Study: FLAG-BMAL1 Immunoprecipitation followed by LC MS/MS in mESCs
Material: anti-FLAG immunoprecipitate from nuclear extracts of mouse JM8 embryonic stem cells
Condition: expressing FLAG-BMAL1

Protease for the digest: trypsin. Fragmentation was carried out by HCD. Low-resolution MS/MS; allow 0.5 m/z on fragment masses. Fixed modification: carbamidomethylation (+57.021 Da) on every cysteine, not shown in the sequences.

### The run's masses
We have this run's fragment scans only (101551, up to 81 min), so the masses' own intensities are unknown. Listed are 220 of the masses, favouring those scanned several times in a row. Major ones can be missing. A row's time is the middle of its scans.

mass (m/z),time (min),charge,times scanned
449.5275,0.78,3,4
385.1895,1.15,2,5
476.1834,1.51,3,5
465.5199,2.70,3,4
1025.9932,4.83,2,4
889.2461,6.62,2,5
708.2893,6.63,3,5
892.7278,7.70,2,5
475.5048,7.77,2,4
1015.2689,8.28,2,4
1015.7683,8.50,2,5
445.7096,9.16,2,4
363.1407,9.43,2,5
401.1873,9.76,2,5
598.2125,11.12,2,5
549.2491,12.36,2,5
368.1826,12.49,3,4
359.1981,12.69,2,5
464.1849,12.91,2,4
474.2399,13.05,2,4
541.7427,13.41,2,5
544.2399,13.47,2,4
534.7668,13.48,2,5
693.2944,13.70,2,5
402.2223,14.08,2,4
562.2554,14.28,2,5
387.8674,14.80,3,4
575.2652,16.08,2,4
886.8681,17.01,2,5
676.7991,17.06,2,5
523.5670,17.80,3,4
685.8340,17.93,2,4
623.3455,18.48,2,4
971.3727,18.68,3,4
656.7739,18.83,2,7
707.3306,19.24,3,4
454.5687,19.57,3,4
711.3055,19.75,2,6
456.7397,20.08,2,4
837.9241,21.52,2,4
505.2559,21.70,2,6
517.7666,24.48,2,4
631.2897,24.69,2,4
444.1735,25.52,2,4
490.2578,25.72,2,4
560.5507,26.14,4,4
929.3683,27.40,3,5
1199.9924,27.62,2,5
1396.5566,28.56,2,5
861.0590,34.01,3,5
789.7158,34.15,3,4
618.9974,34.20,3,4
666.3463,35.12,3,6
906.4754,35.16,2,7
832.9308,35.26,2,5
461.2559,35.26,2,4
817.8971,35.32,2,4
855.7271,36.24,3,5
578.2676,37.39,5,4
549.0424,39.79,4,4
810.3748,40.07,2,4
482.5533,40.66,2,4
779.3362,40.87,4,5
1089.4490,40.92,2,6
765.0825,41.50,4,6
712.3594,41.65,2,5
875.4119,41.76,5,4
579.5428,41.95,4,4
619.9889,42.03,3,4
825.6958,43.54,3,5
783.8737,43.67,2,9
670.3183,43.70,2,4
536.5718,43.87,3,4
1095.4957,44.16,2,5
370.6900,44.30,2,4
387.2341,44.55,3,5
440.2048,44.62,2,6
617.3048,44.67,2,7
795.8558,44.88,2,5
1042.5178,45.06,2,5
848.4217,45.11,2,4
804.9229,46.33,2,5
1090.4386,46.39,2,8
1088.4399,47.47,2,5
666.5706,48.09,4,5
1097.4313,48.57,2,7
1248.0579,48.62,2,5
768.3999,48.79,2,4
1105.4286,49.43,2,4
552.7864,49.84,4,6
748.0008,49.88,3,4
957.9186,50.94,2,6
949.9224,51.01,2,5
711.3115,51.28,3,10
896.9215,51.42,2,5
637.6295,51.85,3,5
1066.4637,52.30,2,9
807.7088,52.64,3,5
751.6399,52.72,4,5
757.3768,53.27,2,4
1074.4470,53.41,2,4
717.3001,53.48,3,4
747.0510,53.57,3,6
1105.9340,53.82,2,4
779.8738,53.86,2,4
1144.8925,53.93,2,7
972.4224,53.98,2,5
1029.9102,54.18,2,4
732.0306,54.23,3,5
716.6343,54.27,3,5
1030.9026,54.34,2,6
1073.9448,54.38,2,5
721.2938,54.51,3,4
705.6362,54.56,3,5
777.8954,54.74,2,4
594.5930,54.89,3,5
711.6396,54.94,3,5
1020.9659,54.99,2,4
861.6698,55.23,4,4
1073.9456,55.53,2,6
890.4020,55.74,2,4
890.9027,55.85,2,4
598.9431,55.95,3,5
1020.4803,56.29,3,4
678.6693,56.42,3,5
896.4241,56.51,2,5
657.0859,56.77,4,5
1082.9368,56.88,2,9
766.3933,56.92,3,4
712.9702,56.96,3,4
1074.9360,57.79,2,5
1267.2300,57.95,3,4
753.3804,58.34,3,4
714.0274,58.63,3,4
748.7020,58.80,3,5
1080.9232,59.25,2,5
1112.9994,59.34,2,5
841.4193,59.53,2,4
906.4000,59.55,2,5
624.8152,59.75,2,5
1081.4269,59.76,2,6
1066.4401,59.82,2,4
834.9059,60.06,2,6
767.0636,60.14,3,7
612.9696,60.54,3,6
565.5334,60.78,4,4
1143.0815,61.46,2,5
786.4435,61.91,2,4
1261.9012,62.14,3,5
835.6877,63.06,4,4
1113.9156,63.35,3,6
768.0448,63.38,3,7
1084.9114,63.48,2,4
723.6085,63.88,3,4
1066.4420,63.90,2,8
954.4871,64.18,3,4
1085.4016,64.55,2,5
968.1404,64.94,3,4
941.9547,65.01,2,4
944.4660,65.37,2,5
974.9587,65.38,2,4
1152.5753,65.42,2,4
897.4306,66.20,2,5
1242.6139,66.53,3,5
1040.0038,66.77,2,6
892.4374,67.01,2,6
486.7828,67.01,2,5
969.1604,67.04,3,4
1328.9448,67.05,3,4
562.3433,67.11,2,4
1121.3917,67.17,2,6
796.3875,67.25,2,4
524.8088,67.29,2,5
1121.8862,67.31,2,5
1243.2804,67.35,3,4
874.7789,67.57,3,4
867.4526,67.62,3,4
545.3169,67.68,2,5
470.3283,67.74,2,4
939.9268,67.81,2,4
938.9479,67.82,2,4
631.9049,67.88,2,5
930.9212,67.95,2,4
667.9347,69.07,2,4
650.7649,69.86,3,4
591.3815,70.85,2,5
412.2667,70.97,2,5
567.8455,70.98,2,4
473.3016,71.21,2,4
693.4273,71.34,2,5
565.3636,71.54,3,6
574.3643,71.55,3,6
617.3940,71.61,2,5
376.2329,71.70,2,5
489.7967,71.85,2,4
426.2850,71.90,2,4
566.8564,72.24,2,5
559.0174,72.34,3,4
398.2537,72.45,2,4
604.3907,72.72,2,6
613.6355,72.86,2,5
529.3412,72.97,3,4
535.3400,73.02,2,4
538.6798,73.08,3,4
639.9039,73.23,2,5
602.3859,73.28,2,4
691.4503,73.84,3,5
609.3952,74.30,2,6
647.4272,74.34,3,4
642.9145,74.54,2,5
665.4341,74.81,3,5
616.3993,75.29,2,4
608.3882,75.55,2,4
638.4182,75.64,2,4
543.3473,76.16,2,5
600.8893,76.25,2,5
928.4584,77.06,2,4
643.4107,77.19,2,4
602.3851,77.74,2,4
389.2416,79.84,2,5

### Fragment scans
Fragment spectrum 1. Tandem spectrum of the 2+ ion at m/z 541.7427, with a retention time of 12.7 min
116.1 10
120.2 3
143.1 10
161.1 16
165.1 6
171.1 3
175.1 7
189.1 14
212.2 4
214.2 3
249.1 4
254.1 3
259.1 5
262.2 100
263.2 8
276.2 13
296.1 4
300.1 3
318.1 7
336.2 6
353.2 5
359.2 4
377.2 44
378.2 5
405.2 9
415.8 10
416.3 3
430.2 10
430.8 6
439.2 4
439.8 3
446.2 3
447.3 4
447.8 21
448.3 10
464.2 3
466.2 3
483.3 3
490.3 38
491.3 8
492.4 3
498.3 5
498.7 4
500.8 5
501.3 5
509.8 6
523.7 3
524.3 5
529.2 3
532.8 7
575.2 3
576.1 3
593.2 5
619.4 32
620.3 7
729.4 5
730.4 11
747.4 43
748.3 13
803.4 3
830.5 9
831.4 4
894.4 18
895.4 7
Explained peaks:
175.1 y1 +R
262.2 y2 +S
377.2 y3 +N(deam)
490.3 y4 +L
619.4 y5 +E
747.4 y6 +Q
894.4 y7 +M(ox)
447.8 y7++
498.3 y8++ +T
189.1 b2 +ST
336.2 b3 +M(ox)
464.2 b4 +Q
593.2 b5 +E
359.2 y3-H2O
729.4 y6-H2O
730.4 y6-NH3
171.1 b2-H2O
318.1 b3-H2O
446.2 b4-H2O
575.2 b5-H2O
576.1 b5-NH3
803.4 b7-H2O
161.1 a2
532.8 prec-H2O++
378.2 y3 M+1
491.3 y4 M+1
620.3 y5 M+1
748.3 y6 M+1
895.4 y7 M+1
Peptide call: STM(ox)QELN(deam)SR, 98%

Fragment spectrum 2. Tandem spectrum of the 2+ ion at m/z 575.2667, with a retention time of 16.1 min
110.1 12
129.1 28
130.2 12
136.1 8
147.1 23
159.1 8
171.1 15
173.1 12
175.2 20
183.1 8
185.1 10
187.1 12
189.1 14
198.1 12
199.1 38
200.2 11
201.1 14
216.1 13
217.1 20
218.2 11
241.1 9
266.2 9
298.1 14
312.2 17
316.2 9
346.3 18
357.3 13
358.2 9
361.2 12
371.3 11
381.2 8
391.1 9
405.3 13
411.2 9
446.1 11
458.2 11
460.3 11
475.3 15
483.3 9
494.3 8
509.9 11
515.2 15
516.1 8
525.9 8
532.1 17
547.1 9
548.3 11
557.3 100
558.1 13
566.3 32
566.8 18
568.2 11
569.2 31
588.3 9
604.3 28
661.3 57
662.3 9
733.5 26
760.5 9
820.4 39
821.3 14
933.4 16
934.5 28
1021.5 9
Explained peaks:
147.1 y1 +K
346.3 y3 +AQ
475.3 y4 +E
604.3 y5 +E
733.5 y6 +E
820.4 y7 +S
933.4 y8 +L
217.1 b2 +ES
129.1 y1-H2O
199.1 b2-H2O
312.2 b3-H2O
189.1 a2
458.2 y4-NH3 or y8-H2O++
566.3 prec-H2O++
821.3 y7 M+1
Peptide call: ESLSEEEAQK, 95% or ESLSEEEQAK, 5%

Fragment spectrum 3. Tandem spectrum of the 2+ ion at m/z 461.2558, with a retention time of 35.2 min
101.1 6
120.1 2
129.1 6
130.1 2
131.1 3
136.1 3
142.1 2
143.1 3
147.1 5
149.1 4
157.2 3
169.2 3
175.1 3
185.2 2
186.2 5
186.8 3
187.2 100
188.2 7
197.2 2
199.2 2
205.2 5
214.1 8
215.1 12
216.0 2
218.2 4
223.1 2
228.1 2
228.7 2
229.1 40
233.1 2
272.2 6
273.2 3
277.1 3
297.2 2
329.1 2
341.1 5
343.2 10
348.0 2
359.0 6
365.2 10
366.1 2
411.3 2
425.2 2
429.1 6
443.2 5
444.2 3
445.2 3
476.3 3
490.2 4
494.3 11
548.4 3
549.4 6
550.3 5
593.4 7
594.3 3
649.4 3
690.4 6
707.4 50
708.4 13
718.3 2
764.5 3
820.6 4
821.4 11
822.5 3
Explained peaks:
147.1 y1 +K
218.2 y2 +A
365.2 y3 +F
494.3 y4 +E
593.4 y5 +V
707.4 y6 +N
820.6 y7 +I
215.1 b2 +TI
329.1 b3 +N
129.1 y1-H2O
476.3 y4-H2O
690.4 y6-NH3
197.2 b2-H2O
187.2 a2
120.1 immonium F
366.1 y3 M+1
594.3 y5 M+1
708.4 y6 M+1
Peptide call: TINVEFAK, 99%

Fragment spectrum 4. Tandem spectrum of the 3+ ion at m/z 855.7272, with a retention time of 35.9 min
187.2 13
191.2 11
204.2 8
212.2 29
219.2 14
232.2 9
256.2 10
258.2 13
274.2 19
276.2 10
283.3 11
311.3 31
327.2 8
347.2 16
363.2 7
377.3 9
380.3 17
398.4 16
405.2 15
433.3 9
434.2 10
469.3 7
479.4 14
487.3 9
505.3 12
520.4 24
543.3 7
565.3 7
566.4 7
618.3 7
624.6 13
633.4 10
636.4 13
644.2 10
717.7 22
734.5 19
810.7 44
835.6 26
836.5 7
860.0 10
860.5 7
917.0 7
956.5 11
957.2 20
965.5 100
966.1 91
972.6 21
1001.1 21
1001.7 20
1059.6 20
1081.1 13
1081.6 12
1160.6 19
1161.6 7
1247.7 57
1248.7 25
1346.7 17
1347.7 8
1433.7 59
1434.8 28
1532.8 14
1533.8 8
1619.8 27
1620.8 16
Explained peaks:
433.3 y5
520.4 y6 +S
633.4 y7 +I
734.5 y8 +T
835.6 y9 +T
972.6 y10 +H
1059.6 y11 +S
1160.6 y12 +T
1247.7 y13 +S
624.6 y13++
1346.7 y14 +V
1433.7 y15 +S
717.7 y15++
1532.8 y16 +V
1619.8 y17 +S
810.7 y17++
860.0 y18++ +V
917.0 y19++ +N
965.5 y20++ +P
644.2 y20+++
1001.1 y21++ +A
1081.1 y22++ +C
219.2 b2 +MS
276.2 b3 +G
405.2 b4 +E
565.3 b5 +C
283.3 b5++
636.4 b6 +A
956.5 y20-H2O++
258.2 b3-H2O
618.3 b6-H2O
191.2 a2
836.5 y9 M+1
1161.6 y12 M+1
1248.7 y13 M+1
1347.7 y14 M+1
1434.8 y15 M+1
1533.8 y16 M+1
1620.8 y17 M+1
Peptide call: MSGECAPNVSVSVSTSHTTISGGGSR, 99%

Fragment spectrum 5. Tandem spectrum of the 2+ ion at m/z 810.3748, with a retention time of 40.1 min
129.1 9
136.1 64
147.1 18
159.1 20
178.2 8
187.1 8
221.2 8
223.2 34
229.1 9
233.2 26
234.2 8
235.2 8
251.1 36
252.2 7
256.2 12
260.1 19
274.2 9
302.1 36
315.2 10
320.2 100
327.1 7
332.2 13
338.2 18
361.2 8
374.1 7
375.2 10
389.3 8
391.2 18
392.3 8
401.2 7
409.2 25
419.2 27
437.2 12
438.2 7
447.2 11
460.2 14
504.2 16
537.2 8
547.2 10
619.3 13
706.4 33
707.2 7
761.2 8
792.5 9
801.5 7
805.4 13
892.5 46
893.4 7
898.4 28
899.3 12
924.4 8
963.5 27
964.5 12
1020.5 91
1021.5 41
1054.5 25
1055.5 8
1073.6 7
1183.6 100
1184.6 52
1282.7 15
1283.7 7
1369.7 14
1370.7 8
Explained peaks:
147.1 y1 +K
260.1 y2 +L
375.2 y3 +D
504.2 y4 +E
619.3 y5 +D
706.4 y6 +S
805.4 y7 +V
892.5 y8 +S
963.5 y9 +A
1020.5 y10 +G
1183.6 y11 +Y
1282.7 y12 +V
1369.7 y13 +S
251.1 b2 +YS
338.2 b3 +S
437.2 b4 +V
129.1 y1-H2O
233.2 b2-H2O
320.2 b3-H2O
419.2 b4-H2O
223.2 a2
409.2 a4
801.5 prec-H2O++
707.2 y6 M+1
893.4 y8 M+1
964.5 y9 M+1
1021.5 y10 M+1
1184.6 y11 M+1
1283.7 y12 M+1
1370.7 y13 M+1
Peptide call: YSSVYGASVSDEDLK, 99%

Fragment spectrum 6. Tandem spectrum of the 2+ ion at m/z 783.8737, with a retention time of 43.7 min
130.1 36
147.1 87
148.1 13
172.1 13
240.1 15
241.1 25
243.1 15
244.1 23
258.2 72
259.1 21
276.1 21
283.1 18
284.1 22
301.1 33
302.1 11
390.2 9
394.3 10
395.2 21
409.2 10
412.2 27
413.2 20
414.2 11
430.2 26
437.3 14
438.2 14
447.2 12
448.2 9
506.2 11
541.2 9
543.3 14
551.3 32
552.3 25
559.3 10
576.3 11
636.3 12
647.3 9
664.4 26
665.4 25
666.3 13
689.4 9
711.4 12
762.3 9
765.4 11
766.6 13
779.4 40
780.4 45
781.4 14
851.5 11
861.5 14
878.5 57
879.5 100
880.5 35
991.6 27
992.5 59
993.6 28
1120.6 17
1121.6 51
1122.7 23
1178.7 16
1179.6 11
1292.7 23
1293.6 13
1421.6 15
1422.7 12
Explained peaks:
147.1 y1 +Q
276.1 y2 +E
390.2 y3 +N
447.2 y4 +G
576.3 y5 +E
689.4 y6 +L
437.3 b4
551.3 b5 +N
664.4 b6 +I
779.4 b7 +D
878.5 b8 +V
991.6 b9 +L
1120.6 b10 +E
258.2 y2-H2O
430.2 y4-NH3
559.3 y5-NH3
647.3 b6-NH3
861.5 b8-NH3
409.2 a4
636.3 a6
130.1 y1-NH3 or y2-NH3++
Peptide call: LGEHNIDVLEGNEQ, 99%

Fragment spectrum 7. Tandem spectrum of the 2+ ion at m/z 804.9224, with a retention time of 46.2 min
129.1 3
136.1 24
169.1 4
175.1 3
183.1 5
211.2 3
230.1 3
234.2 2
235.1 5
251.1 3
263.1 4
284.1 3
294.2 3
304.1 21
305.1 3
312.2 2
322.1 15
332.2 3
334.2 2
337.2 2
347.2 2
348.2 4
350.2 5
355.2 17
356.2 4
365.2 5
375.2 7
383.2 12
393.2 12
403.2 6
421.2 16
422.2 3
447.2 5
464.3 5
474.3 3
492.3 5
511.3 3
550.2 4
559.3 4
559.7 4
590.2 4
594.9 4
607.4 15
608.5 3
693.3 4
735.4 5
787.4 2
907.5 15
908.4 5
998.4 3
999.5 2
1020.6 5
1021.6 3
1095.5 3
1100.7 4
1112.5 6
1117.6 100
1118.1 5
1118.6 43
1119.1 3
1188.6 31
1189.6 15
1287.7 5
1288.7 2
Explained peaks:
175.1 y1 +R
607.4 y5
735.4 y6 +Q
907.5 y8 +TA
1020.6 y9 +L
1117.6 y10 +P
1188.6 y11 +A
594.9 y11++
1287.7 y12 +V
322.1 b3 +ASY
421.2 b4 +V
590.2 y5-NH3
1100.7 y10-NH3
304.1 b3-H2O
403.2 b4-H2O
474.3 b5-H2O
294.2 a3
393.2 a4
464.3 a5
136.1 immonium Y
608.5 y5 M+1
908.4 y8 M+1
1021.6 y9 M+1
1189.6 y11 M+1
1288.7 y12 M+1
Peptide call: ASYVAPLTAQPATYR, 98%

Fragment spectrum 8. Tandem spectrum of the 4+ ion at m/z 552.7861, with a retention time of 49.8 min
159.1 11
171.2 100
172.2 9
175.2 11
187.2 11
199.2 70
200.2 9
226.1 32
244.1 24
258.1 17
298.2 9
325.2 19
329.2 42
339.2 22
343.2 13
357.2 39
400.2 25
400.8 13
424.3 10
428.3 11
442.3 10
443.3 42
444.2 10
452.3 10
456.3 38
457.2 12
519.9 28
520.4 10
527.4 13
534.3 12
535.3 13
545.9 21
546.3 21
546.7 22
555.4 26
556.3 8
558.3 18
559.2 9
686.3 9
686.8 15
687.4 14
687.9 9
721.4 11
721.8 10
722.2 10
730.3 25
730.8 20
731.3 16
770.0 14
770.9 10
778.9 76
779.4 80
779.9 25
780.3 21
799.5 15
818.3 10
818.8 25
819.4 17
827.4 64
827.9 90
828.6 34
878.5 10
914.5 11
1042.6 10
Explained peaks:
175.2 y1 +R
443.3 y3 +HM
558.3 y4 +D
686.3 y5 +K
799.5 y6 +L
914.5 y7 +D
1042.6 y8 +Q
686.8 y11++ +GSW
730.3 y12++ +S
778.9 y13++ +P
519.9 y13+++
827.4 y14++ +P
199.2 b2 +VV
298.2 b3 +V
442.3 b5 +SG
555.4 b6 +L
424.3 b5-H2O
171.2 a2
159.1 immonium W
444.2 y3 M+1
556.3 b6 M+1
Peptide call: VVVSGLPPSGSWQDLKDHMR, 99%

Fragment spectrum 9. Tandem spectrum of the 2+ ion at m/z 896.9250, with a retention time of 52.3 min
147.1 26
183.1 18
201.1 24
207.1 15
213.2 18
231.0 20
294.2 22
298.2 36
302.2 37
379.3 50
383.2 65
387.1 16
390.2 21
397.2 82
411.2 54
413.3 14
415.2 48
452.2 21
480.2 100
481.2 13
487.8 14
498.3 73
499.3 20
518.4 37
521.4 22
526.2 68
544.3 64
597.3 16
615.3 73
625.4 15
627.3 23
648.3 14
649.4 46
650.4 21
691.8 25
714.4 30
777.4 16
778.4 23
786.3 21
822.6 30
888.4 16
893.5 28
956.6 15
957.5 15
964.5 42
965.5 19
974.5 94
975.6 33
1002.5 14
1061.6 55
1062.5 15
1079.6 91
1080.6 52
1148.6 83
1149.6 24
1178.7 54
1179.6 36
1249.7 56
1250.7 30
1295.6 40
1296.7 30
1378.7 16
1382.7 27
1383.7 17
Explained peaks:
147.1 y1 +K
390.2 y3 +NE
518.4 y4 +K
649.4 y5 +M
778.4 y6 +E
974.5 y8 +PV
487.8 y8++
1061.6 y9 +S
1148.6 y10 +S
1295.6 y11 +F
648.3 y11++
1382.7 y12 +S
691.8 y12++
183.1 b2 +(pyro)-QA
298.2 b3 +D
411.2 b4 +L
498.3 b5 +S
956.6 y8-H2O
480.2 b5-H2O
627.3 b6-H2O
714.4 b7-H2O
499.3 b5 M+1
650.4 y5 M+1
975.6 y8 M+1
1062.5 y9 M+1
1149.6 y10 M+1
1296.7 y11 M+1
1383.7 y12 M+1
Peptide call: (pyro)-QADLSFSSPVEMKNEK, 99%

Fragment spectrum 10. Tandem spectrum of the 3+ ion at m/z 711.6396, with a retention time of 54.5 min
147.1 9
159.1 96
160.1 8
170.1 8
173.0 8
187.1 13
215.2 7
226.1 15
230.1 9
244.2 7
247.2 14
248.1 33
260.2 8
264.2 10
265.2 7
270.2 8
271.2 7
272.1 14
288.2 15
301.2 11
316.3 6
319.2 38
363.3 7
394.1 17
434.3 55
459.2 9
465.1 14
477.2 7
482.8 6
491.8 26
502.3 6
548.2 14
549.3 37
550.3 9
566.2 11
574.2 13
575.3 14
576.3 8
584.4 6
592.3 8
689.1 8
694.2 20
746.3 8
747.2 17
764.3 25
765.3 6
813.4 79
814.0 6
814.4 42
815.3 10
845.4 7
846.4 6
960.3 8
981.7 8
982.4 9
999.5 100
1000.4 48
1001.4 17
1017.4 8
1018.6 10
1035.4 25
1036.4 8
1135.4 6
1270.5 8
Explained peaks:
147.1 y1 +K
248.1 y2 +T
319.2 y3 +A
434.3 y4 +D
549.3 y5 +D
813.4 y7 +TY
999.5 y8 +W
1270.5 y11 +DGV
363.3 b3 +QYA
477.2 b4 +N
592.3 b5 +D
764.3 b7 +N(deam)G
1035.4 b10 +VDG
230.1 y2-H2O
301.2 y3-H2O
694.2 y6-H2O
982.4 y8-NH3
459.2 b4-H2O
574.2 b5-H2O
575.3 b5-NH3
746.3 b7-H2O
747.2 b7-NH3
845.4 b8-H2O
960.3 b9-H2O
1017.4 b10-H2O
264.2 a2
159.1 immonium W
550.3 y5 M+1
765.3 b7 M+1
1000.4 y8 M+1
1036.4 b10 M+1
Peptide call: QYANDN(deam)GVDGVWTYDDATK, 95%

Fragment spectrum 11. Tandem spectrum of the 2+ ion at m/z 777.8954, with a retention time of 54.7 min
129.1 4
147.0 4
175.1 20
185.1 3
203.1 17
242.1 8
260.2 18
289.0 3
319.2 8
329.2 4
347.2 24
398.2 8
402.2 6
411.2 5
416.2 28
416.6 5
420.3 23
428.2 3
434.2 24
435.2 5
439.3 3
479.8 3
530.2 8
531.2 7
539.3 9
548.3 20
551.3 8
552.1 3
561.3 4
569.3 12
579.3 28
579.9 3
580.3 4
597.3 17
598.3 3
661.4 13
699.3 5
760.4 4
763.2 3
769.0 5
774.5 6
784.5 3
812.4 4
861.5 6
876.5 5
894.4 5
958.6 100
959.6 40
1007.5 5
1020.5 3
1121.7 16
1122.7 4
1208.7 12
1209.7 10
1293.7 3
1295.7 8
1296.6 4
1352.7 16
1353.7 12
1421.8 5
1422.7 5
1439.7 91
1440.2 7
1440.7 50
Explained peaks:
260.2 y2 +LK
548.3 y4 +KC
661.4 y5 +L
760.4 y6 +V
175.1 b2 +SS
894.4 b9
1007.5 b10 +L
1295.7 b12 +KC
129.1 y1-H2O
242.1 y2-H2O
876.5 b9-H2O
420.3 y3 or b5
769.0 prec-H2O++
1296.6 b12 M+1
Peptide call: SSGTSYPDVLKCLK, 90%

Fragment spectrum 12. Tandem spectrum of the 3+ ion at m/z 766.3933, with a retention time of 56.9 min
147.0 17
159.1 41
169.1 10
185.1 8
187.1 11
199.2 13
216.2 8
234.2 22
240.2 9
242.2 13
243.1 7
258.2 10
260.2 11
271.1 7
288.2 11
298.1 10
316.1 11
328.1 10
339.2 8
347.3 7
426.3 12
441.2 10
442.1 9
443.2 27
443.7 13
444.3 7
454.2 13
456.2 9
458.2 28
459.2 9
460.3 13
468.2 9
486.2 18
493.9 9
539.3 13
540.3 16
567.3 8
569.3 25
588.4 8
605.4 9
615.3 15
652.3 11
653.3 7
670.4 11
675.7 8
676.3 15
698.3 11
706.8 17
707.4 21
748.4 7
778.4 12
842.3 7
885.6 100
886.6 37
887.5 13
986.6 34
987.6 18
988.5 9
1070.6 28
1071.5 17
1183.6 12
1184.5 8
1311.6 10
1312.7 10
Explained peaks:
147.0 y1 +K
234.2 y2 +S
347.3 y3 +L
460.3 y4 +L
588.4 y5 +Q
885.6 y8 +PAE
986.6 y9 +T
493.9 y9++
778.4 y14++
842.3 y15++ +K
199.2 b2 +(pyro)-QS
486.2 b4 +TW
615.3 b5 +E
1070.6 b9
1183.6 b10 +L
1311.6 b11 +K
706.8 b12++ +T
216.2 y2-H2O
468.2 b4-H2O
458.2 a4
443.2 y4-NH3 or y8++
159.1 immonium W
886.6 y8 M+1
987.6 y9 M+1
1071.5 b9 M+1
1184.5 b10 M+1
1312.7 b11 M+1
Peptide call: (pyro)-QSTWEKPDDLKTPAEQLLSK, 99%

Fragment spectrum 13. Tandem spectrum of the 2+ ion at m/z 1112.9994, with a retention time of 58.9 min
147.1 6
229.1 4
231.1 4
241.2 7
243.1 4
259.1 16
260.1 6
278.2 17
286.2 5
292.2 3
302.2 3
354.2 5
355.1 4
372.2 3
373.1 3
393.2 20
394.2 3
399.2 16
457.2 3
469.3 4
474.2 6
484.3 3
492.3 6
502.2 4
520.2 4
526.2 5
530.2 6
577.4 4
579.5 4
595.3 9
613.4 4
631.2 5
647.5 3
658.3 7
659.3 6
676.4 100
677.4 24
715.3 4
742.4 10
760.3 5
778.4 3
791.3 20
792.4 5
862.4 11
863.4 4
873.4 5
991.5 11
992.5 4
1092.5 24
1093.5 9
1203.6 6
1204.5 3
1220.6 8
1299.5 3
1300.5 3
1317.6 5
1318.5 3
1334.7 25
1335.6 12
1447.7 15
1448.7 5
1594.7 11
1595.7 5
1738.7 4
Explained peaks:
147.1 y1 +K
278.2 y2 +M
393.2 y3 +D
492.3 y4 +V
579.5 y5 +S
676.4 y6 +P
791.3 y7 +D
862.4 y8 +A
991.5 y9 +E
1092.5 y10 +T
1220.6 y11 +Q
1334.7 y12 +N
1447.7 y13 +L
1594.7 y14 +F
1738.7 y16 +GS
259.1 b2 +EE
372.2 b3 +L
631.2 b6 +N(deam)GS
778.4 b7 +F
474.2 y4-H2O
658.3 y6-H2O
1203.6 y11-NH3
1317.6 y12-NH3
241.2 b2-H2O
354.2 b3-H2O
469.3 b4-H2O
526.2 b5-H2O
613.4 b6-H2O
760.3 b7-H2O
873.4 b8-H2O
231.1 a2
394.2 y3 M+1
677.4 y6 M+1
792.4 y7 M+1
992.5 y9 M+1
1093.5 y10 M+1
1204.5 y11-NH3 M+1
1318.5 y12-NH3 M+1
1335.6 y12 M+1
1448.7 y13 M+1
1595.7 y14 M+1
Peptide call: EELN(deam)GSFLNQTEADPSVDMK, 98%

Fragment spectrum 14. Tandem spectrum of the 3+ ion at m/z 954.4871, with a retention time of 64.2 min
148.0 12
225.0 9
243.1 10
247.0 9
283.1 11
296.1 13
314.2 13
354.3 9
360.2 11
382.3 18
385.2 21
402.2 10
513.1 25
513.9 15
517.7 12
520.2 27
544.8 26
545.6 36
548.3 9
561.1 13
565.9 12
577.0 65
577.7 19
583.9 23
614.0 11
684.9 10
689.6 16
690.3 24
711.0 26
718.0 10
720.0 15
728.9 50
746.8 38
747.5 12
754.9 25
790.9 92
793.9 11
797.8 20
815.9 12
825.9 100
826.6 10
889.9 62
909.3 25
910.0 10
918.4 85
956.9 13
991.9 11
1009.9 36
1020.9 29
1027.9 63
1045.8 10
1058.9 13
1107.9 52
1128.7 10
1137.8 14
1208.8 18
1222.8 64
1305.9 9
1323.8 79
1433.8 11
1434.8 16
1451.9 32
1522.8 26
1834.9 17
Explained peaks:
689.6 y6
790.9 y7 +T
889.9 y8 +V
1020.9 y9 +M
1107.9 y10 +S
1222.8 y11 +N(deam)
1323.8 y12 +T
1451.9 y13 +Q
1522.8 y14 +A
797.8 y15++ +A
1834.9 y18 +PGS
918.4 y18++
1058.9 y21++ +PLA
243.1 b5++
746.8 b7 +VY
956.9 b9 +PL
1027.9 b10 +A
1305.9 y12-H2O
909.3 y18-H2O++
1009.9 b10-H2O or y20++
Peptide call: TTPPSVYPLAPGSAAQTN(deam)SMVTLGCLVK, 50% or other, 50%

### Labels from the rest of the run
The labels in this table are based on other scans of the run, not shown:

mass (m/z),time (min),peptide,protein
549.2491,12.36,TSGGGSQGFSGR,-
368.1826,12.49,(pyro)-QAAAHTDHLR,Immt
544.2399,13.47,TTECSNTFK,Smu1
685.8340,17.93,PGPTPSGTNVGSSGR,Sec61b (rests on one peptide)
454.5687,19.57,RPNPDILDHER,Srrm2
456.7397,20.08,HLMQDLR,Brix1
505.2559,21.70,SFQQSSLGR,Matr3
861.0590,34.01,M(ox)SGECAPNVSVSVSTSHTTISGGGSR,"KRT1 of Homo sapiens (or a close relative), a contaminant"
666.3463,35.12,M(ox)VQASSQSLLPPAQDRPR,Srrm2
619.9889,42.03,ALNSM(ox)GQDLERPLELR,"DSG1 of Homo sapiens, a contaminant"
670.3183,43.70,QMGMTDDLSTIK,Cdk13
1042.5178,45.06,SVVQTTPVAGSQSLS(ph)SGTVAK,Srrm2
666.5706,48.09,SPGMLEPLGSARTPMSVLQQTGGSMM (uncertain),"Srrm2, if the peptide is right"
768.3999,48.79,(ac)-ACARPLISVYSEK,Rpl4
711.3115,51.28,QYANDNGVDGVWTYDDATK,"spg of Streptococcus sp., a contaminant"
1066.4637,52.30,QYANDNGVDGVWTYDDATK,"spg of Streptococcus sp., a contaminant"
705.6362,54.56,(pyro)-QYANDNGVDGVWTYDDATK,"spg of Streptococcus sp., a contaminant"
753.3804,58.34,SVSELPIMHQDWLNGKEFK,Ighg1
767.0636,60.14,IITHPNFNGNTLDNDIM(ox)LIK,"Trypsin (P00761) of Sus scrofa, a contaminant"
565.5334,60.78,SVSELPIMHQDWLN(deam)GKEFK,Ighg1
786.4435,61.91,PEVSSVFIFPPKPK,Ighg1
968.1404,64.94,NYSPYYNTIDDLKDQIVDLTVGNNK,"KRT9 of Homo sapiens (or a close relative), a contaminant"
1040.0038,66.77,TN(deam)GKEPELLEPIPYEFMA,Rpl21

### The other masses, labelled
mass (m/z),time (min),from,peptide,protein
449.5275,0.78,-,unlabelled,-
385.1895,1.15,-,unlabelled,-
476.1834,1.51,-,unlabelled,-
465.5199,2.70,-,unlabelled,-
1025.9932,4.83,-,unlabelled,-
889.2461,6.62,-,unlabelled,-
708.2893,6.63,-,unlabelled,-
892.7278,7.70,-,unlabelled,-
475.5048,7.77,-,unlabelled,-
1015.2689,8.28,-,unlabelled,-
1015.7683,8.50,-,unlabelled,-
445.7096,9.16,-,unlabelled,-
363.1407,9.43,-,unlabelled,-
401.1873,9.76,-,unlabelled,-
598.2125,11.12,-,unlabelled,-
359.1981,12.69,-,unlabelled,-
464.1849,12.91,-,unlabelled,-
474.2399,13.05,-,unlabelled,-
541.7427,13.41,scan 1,STM(ox)QELN(deam)SR,"KRT9 of Homo sapiens (or a close relative), a contaminant"
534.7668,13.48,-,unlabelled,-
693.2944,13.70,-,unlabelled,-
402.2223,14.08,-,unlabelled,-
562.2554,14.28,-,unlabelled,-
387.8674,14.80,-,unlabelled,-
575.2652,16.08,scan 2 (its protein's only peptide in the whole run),ESLSEEEAQK,Srrt (rests on one peptide)
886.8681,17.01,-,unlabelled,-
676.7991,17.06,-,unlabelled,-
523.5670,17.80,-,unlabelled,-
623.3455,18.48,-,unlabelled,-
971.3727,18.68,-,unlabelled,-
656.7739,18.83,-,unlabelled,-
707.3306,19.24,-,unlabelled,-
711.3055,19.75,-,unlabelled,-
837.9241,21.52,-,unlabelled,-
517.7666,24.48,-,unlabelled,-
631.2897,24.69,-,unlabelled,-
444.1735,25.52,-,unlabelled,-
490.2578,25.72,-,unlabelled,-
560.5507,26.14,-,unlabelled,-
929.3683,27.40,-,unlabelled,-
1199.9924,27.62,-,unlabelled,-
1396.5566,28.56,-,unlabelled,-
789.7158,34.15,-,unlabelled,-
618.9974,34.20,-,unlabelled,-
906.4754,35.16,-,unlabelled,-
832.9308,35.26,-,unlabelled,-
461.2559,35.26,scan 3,TINVEFAK,Rbm10
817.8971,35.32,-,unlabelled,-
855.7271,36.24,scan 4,MSGECAPNVSVSVSTSHTTISGGGSR,"KRT1 of Homo sapiens (or a close relative), a contaminant"
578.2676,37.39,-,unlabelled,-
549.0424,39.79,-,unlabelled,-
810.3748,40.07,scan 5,YSSVYGASVSDEDLK,Chchd3
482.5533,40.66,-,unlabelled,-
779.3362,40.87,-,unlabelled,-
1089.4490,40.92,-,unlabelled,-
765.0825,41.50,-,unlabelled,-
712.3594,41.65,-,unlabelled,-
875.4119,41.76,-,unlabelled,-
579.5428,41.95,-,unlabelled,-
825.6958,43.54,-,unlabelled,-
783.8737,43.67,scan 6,LGEHNIDVLEGNEQ,"Trypsin (P00761) of Sus scrofa, a contaminant"
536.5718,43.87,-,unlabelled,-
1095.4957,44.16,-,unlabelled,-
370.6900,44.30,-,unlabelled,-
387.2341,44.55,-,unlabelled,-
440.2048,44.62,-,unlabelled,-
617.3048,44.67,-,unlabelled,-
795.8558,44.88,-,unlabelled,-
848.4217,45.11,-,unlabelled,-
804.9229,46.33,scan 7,ASYVAPLTAQPATYR,Rbm14
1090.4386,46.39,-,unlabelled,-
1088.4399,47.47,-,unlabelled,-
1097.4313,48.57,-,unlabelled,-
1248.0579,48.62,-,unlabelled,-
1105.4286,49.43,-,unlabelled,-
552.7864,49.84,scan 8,VVVSGLPPSGSWQDLKDHMR,Srsf1
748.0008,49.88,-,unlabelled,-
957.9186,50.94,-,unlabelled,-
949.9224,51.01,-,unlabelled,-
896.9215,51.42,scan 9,(pyro)-QADLSFSSPVEMKNEK,Hnrnpc
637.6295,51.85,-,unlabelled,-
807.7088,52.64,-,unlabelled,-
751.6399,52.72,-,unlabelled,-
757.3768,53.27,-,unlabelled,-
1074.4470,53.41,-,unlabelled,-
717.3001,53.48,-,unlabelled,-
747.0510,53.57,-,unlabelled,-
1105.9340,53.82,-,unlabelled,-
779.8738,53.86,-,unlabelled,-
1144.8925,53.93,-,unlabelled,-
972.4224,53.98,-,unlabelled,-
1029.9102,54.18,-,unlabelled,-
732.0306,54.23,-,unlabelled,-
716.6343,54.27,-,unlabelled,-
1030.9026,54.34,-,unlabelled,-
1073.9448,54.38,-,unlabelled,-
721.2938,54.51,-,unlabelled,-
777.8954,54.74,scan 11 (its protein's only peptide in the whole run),SSGTSYPDVLKCLK,"PRSS1 of Bos taurus, a contaminant (rests on one peptide)"
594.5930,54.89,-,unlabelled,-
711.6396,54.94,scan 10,QYANDN(deam)GVDGVWTYDDATK,"spg of Streptococcus sp., a contaminant"
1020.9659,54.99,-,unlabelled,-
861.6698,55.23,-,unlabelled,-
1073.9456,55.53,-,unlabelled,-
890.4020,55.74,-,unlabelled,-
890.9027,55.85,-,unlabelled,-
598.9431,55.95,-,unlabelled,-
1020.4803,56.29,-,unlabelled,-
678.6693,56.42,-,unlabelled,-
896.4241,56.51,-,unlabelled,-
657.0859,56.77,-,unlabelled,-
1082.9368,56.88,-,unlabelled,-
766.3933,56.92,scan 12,(pyro)-QSTWEKPDDLKTPAEQLLSK,Prpf40a
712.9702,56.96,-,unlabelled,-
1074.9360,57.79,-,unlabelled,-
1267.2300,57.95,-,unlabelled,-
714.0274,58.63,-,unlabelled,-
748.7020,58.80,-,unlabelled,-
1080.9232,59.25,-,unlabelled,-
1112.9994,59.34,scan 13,EELN(deam)GSFLNQTEADPSVDMK,Srrm2
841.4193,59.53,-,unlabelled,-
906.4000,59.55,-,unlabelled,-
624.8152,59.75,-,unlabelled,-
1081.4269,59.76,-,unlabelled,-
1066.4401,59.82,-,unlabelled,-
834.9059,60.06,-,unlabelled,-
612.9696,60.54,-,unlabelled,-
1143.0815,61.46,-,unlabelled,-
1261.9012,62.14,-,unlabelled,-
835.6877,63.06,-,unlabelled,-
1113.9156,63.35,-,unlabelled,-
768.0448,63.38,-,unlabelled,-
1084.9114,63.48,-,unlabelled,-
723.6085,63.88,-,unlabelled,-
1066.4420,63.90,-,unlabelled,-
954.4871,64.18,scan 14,TTPPSVYPLAPGSAAQTN(deam)SMVTLGCLVK (only a guess),"Ighg1, if the peptide is right"
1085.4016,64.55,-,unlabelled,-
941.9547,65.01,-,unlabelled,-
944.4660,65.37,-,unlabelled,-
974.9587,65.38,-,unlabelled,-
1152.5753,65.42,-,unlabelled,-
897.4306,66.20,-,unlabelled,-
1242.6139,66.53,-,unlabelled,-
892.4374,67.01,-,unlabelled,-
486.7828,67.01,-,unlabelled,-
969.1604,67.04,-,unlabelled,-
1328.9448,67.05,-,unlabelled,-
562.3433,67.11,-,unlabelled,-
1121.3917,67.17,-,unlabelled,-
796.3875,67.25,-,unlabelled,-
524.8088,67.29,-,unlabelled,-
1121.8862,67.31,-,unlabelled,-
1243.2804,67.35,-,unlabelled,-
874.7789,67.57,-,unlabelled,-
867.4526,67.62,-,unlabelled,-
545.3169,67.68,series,"probably a PEG-type polymer or detergent, one of a series with steps of C2H4O",-
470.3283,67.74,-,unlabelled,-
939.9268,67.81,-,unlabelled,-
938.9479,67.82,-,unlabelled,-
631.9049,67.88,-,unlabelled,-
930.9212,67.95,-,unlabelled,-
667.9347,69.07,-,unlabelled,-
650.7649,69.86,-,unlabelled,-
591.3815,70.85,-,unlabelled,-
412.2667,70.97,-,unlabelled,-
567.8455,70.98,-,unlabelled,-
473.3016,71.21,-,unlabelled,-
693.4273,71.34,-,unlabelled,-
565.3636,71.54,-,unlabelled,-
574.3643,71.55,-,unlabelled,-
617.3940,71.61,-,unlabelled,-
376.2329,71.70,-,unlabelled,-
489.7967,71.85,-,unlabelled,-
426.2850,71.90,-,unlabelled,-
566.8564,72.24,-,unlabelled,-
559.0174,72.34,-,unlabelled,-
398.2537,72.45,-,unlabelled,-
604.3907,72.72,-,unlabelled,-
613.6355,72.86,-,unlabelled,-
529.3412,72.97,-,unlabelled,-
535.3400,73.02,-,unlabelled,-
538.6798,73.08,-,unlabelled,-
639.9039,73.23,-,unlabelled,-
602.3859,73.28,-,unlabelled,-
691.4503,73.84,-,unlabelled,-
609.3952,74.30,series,"probably a PEG-type polymer or detergent, one of a series with steps of C2H4O",-
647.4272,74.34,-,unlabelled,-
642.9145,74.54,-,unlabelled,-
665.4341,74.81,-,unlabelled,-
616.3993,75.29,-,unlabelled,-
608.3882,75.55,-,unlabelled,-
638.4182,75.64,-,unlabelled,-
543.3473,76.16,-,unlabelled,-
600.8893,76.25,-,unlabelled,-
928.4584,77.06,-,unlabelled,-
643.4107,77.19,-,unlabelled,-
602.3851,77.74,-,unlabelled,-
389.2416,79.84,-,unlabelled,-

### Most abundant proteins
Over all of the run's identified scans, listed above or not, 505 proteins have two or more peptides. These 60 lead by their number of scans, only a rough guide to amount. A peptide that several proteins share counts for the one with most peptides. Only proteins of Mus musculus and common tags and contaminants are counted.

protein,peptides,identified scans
"Serine/arginine repetitive matrix protein 2 (Srrm2, Q8BTI8)",212,629
"Ig gamma-1 chain C region, membrane-bound form (Ighg1, P01869)",91,479
"Immunoglobulin G-binding protein G (spg, P06654, Streptococcus sp.), a common contaminant",79,340
"Keratin, type II cytoskeletal 1 (KRT1, P04264, Homo sapiens), a common contaminant",77,254
"Keratin, type I cytoskeletal 9 (KRT9, P35527, Homo sapiens), a common contaminant",70,244
"Trypsin (P00761, Sus scrofa), a common contaminant",51,238
IgE L chain kappa (A0A0D5ZY64),56,224
"Heterogeneous nuclear ribonucleoprotein M (Hnrnpm, Q9D0E1)",51,179
"Bcl-2-associated transcription factor 1 (Bclaf1, Q8K019)",74,148
"Keratin, type II cytoskeletal 2 epidermal (KRT2, P35908, Homo sapiens), a common contaminant",64,143
"Thyroid hormone receptor-associated protein 3 (Thrap3, Q569Z6)",67,128
"Keratin, type I cytoskeletal 10 (KRT10, P13645, Homo sapiens), a common contaminant",52,116
"Protein SON (Son, Q9QX47)",55,96
"BCLAF1 and THRAP3 family member 3 (Bclaf3, A2AG58)",42,90
"Actin, cytoplasmic 2 (Actg1, P63260)",31,83
"Pre-mRNA-processing-splicing factor 8 (Prpf8, Q99PV0)",56,81
"U5 small nuclear ribonucleoprotein 200 kDa helicase (Snrnp200, Q6P4T2)",50,65
"Keratin, type I cytoskeletal 14 (KRT14, P02533, Homo sapiens), a common contaminant",31,63
"Heterogeneous nuclear ribonucleoproteins C1/C2 (Hnrnpc, Q9Z204)",29,63
"Pinin (Pnn, O35691)",37,60
"Keratin, type II cytoskeletal 5 (KRT5, P13647, Homo sapiens), a common contaminant",33,57
"Serine/arginine repetitive matrix protein 1 (Srrm1, Q52KI8)",30,55
"Matrin-3 (Matr3, Q8K310)",30,55
"Vimentin (Vim, P20152)",37,54
"Serine/arginine-rich splicing factor 1 (Srsf1, Q6PDM2)",23,54
"Hornerin (HRNR, Q86YZ3, Homo sapiens), a common contaminant",18,54
"Splicing factor 3B subunit 1 (Sf3b1, Q99NB9)",36,50
"Heat shock cognate 71 kDa protein (Hspa8, P63017)",27,49
"Splicing factor 3B subunit 2 (Sf3b2, Q3UJB0)",25,49
"Heterogeneous nuclear ribonucleoprotein F (Hnrnpf, Q9Z2X1)",20,49
"116 kDa U5 small nuclear ribonucleoprotein component (Eftud2, O08810)",31,47
"Serine/arginine-rich splicing factor 6 (Srsf6, Q3TWW8)",18,47
"ATP-dependent RNA helicase A (Dhx9, O70133)",31,46
"Desmoplakin (Dsp, E9Q557)",34,45
"Polyadenylate-binding protein 1 (Pabpc1, P29341)",33,45
"Cell division cycle 5-like protein (Cdc5l, Q6A068)",37,44
"Zinc finger CCCH domain-containing protein 14 (Zc3h14, Q8BJ05)",28,44
"Probable ATP-dependent RNA helicase DDX5 (Ddx5, Q61656)",26,43
"ATP-dependent RNA helicase DHX15 (Dhx15, O35286)",26,41
"Proliferation marker protein Ki-67 (Mki67, E9PVX6)",33,39
"RNA-binding protein 14 (Rbm14, Q8C2Q3)",28,39
"LIM domain and actin-binding protein 1 (Lima1, Q9ERG0)",25,38
"RNA-binding protein Raly (Raly, Q64012)",22,37
"Serine/arginine-rich splicing factor 10 (Srsf10, Q9R0U0)",12,37
"Keratin, type II cytoskeletal 6B (KRT6B, P04259, Homo sapiens), a common contaminant",23,36
"Histone H1.3 (H1-3, P43277)",19,36
"Eukaryotic initiation factor 4A-III (Eif4a3, Q91VC3)",20,35
"Transformer-2 protein homolog alpha (Tra2a, Q6PFR5)",22,33
"Apoptotic chromatin condensation inducer in the nucleus (Acin1, Q9JIX8)",22,33
"Transformer-2 protein homolog beta (Tra2b, P62996)",17,33
"Plectin (Plec, Q9QXS1)",31,32
"Nuclear mitotic apparatus protein 1 (Numa1, E9Q7G0)",29,32
"Basic helix-loop-helix ARNT-like protein 1 (Bmal1, Q9WTL8)",20,32
"Histone H1.5 (H1-5, P43276)",13,32
"E3 ubiquitin-protein ligase RBBP6 (Rbbp6, P97868)",26,31
"UAP56-interacting factor (Fyttd1, Q91Z49)",18,31
"Junction plakoglobin (Jup, Q02257)",22,30
"RNA binding motif protein, X-linked-like-1 (Rbmxl1, Q91VM5)",21,30
"Serine/arginine-rich splicing factor 7 (Srsf7, Q8BL97)",14,30
"Enhancer of rudimentary homolog (Erh, P84089)",10,30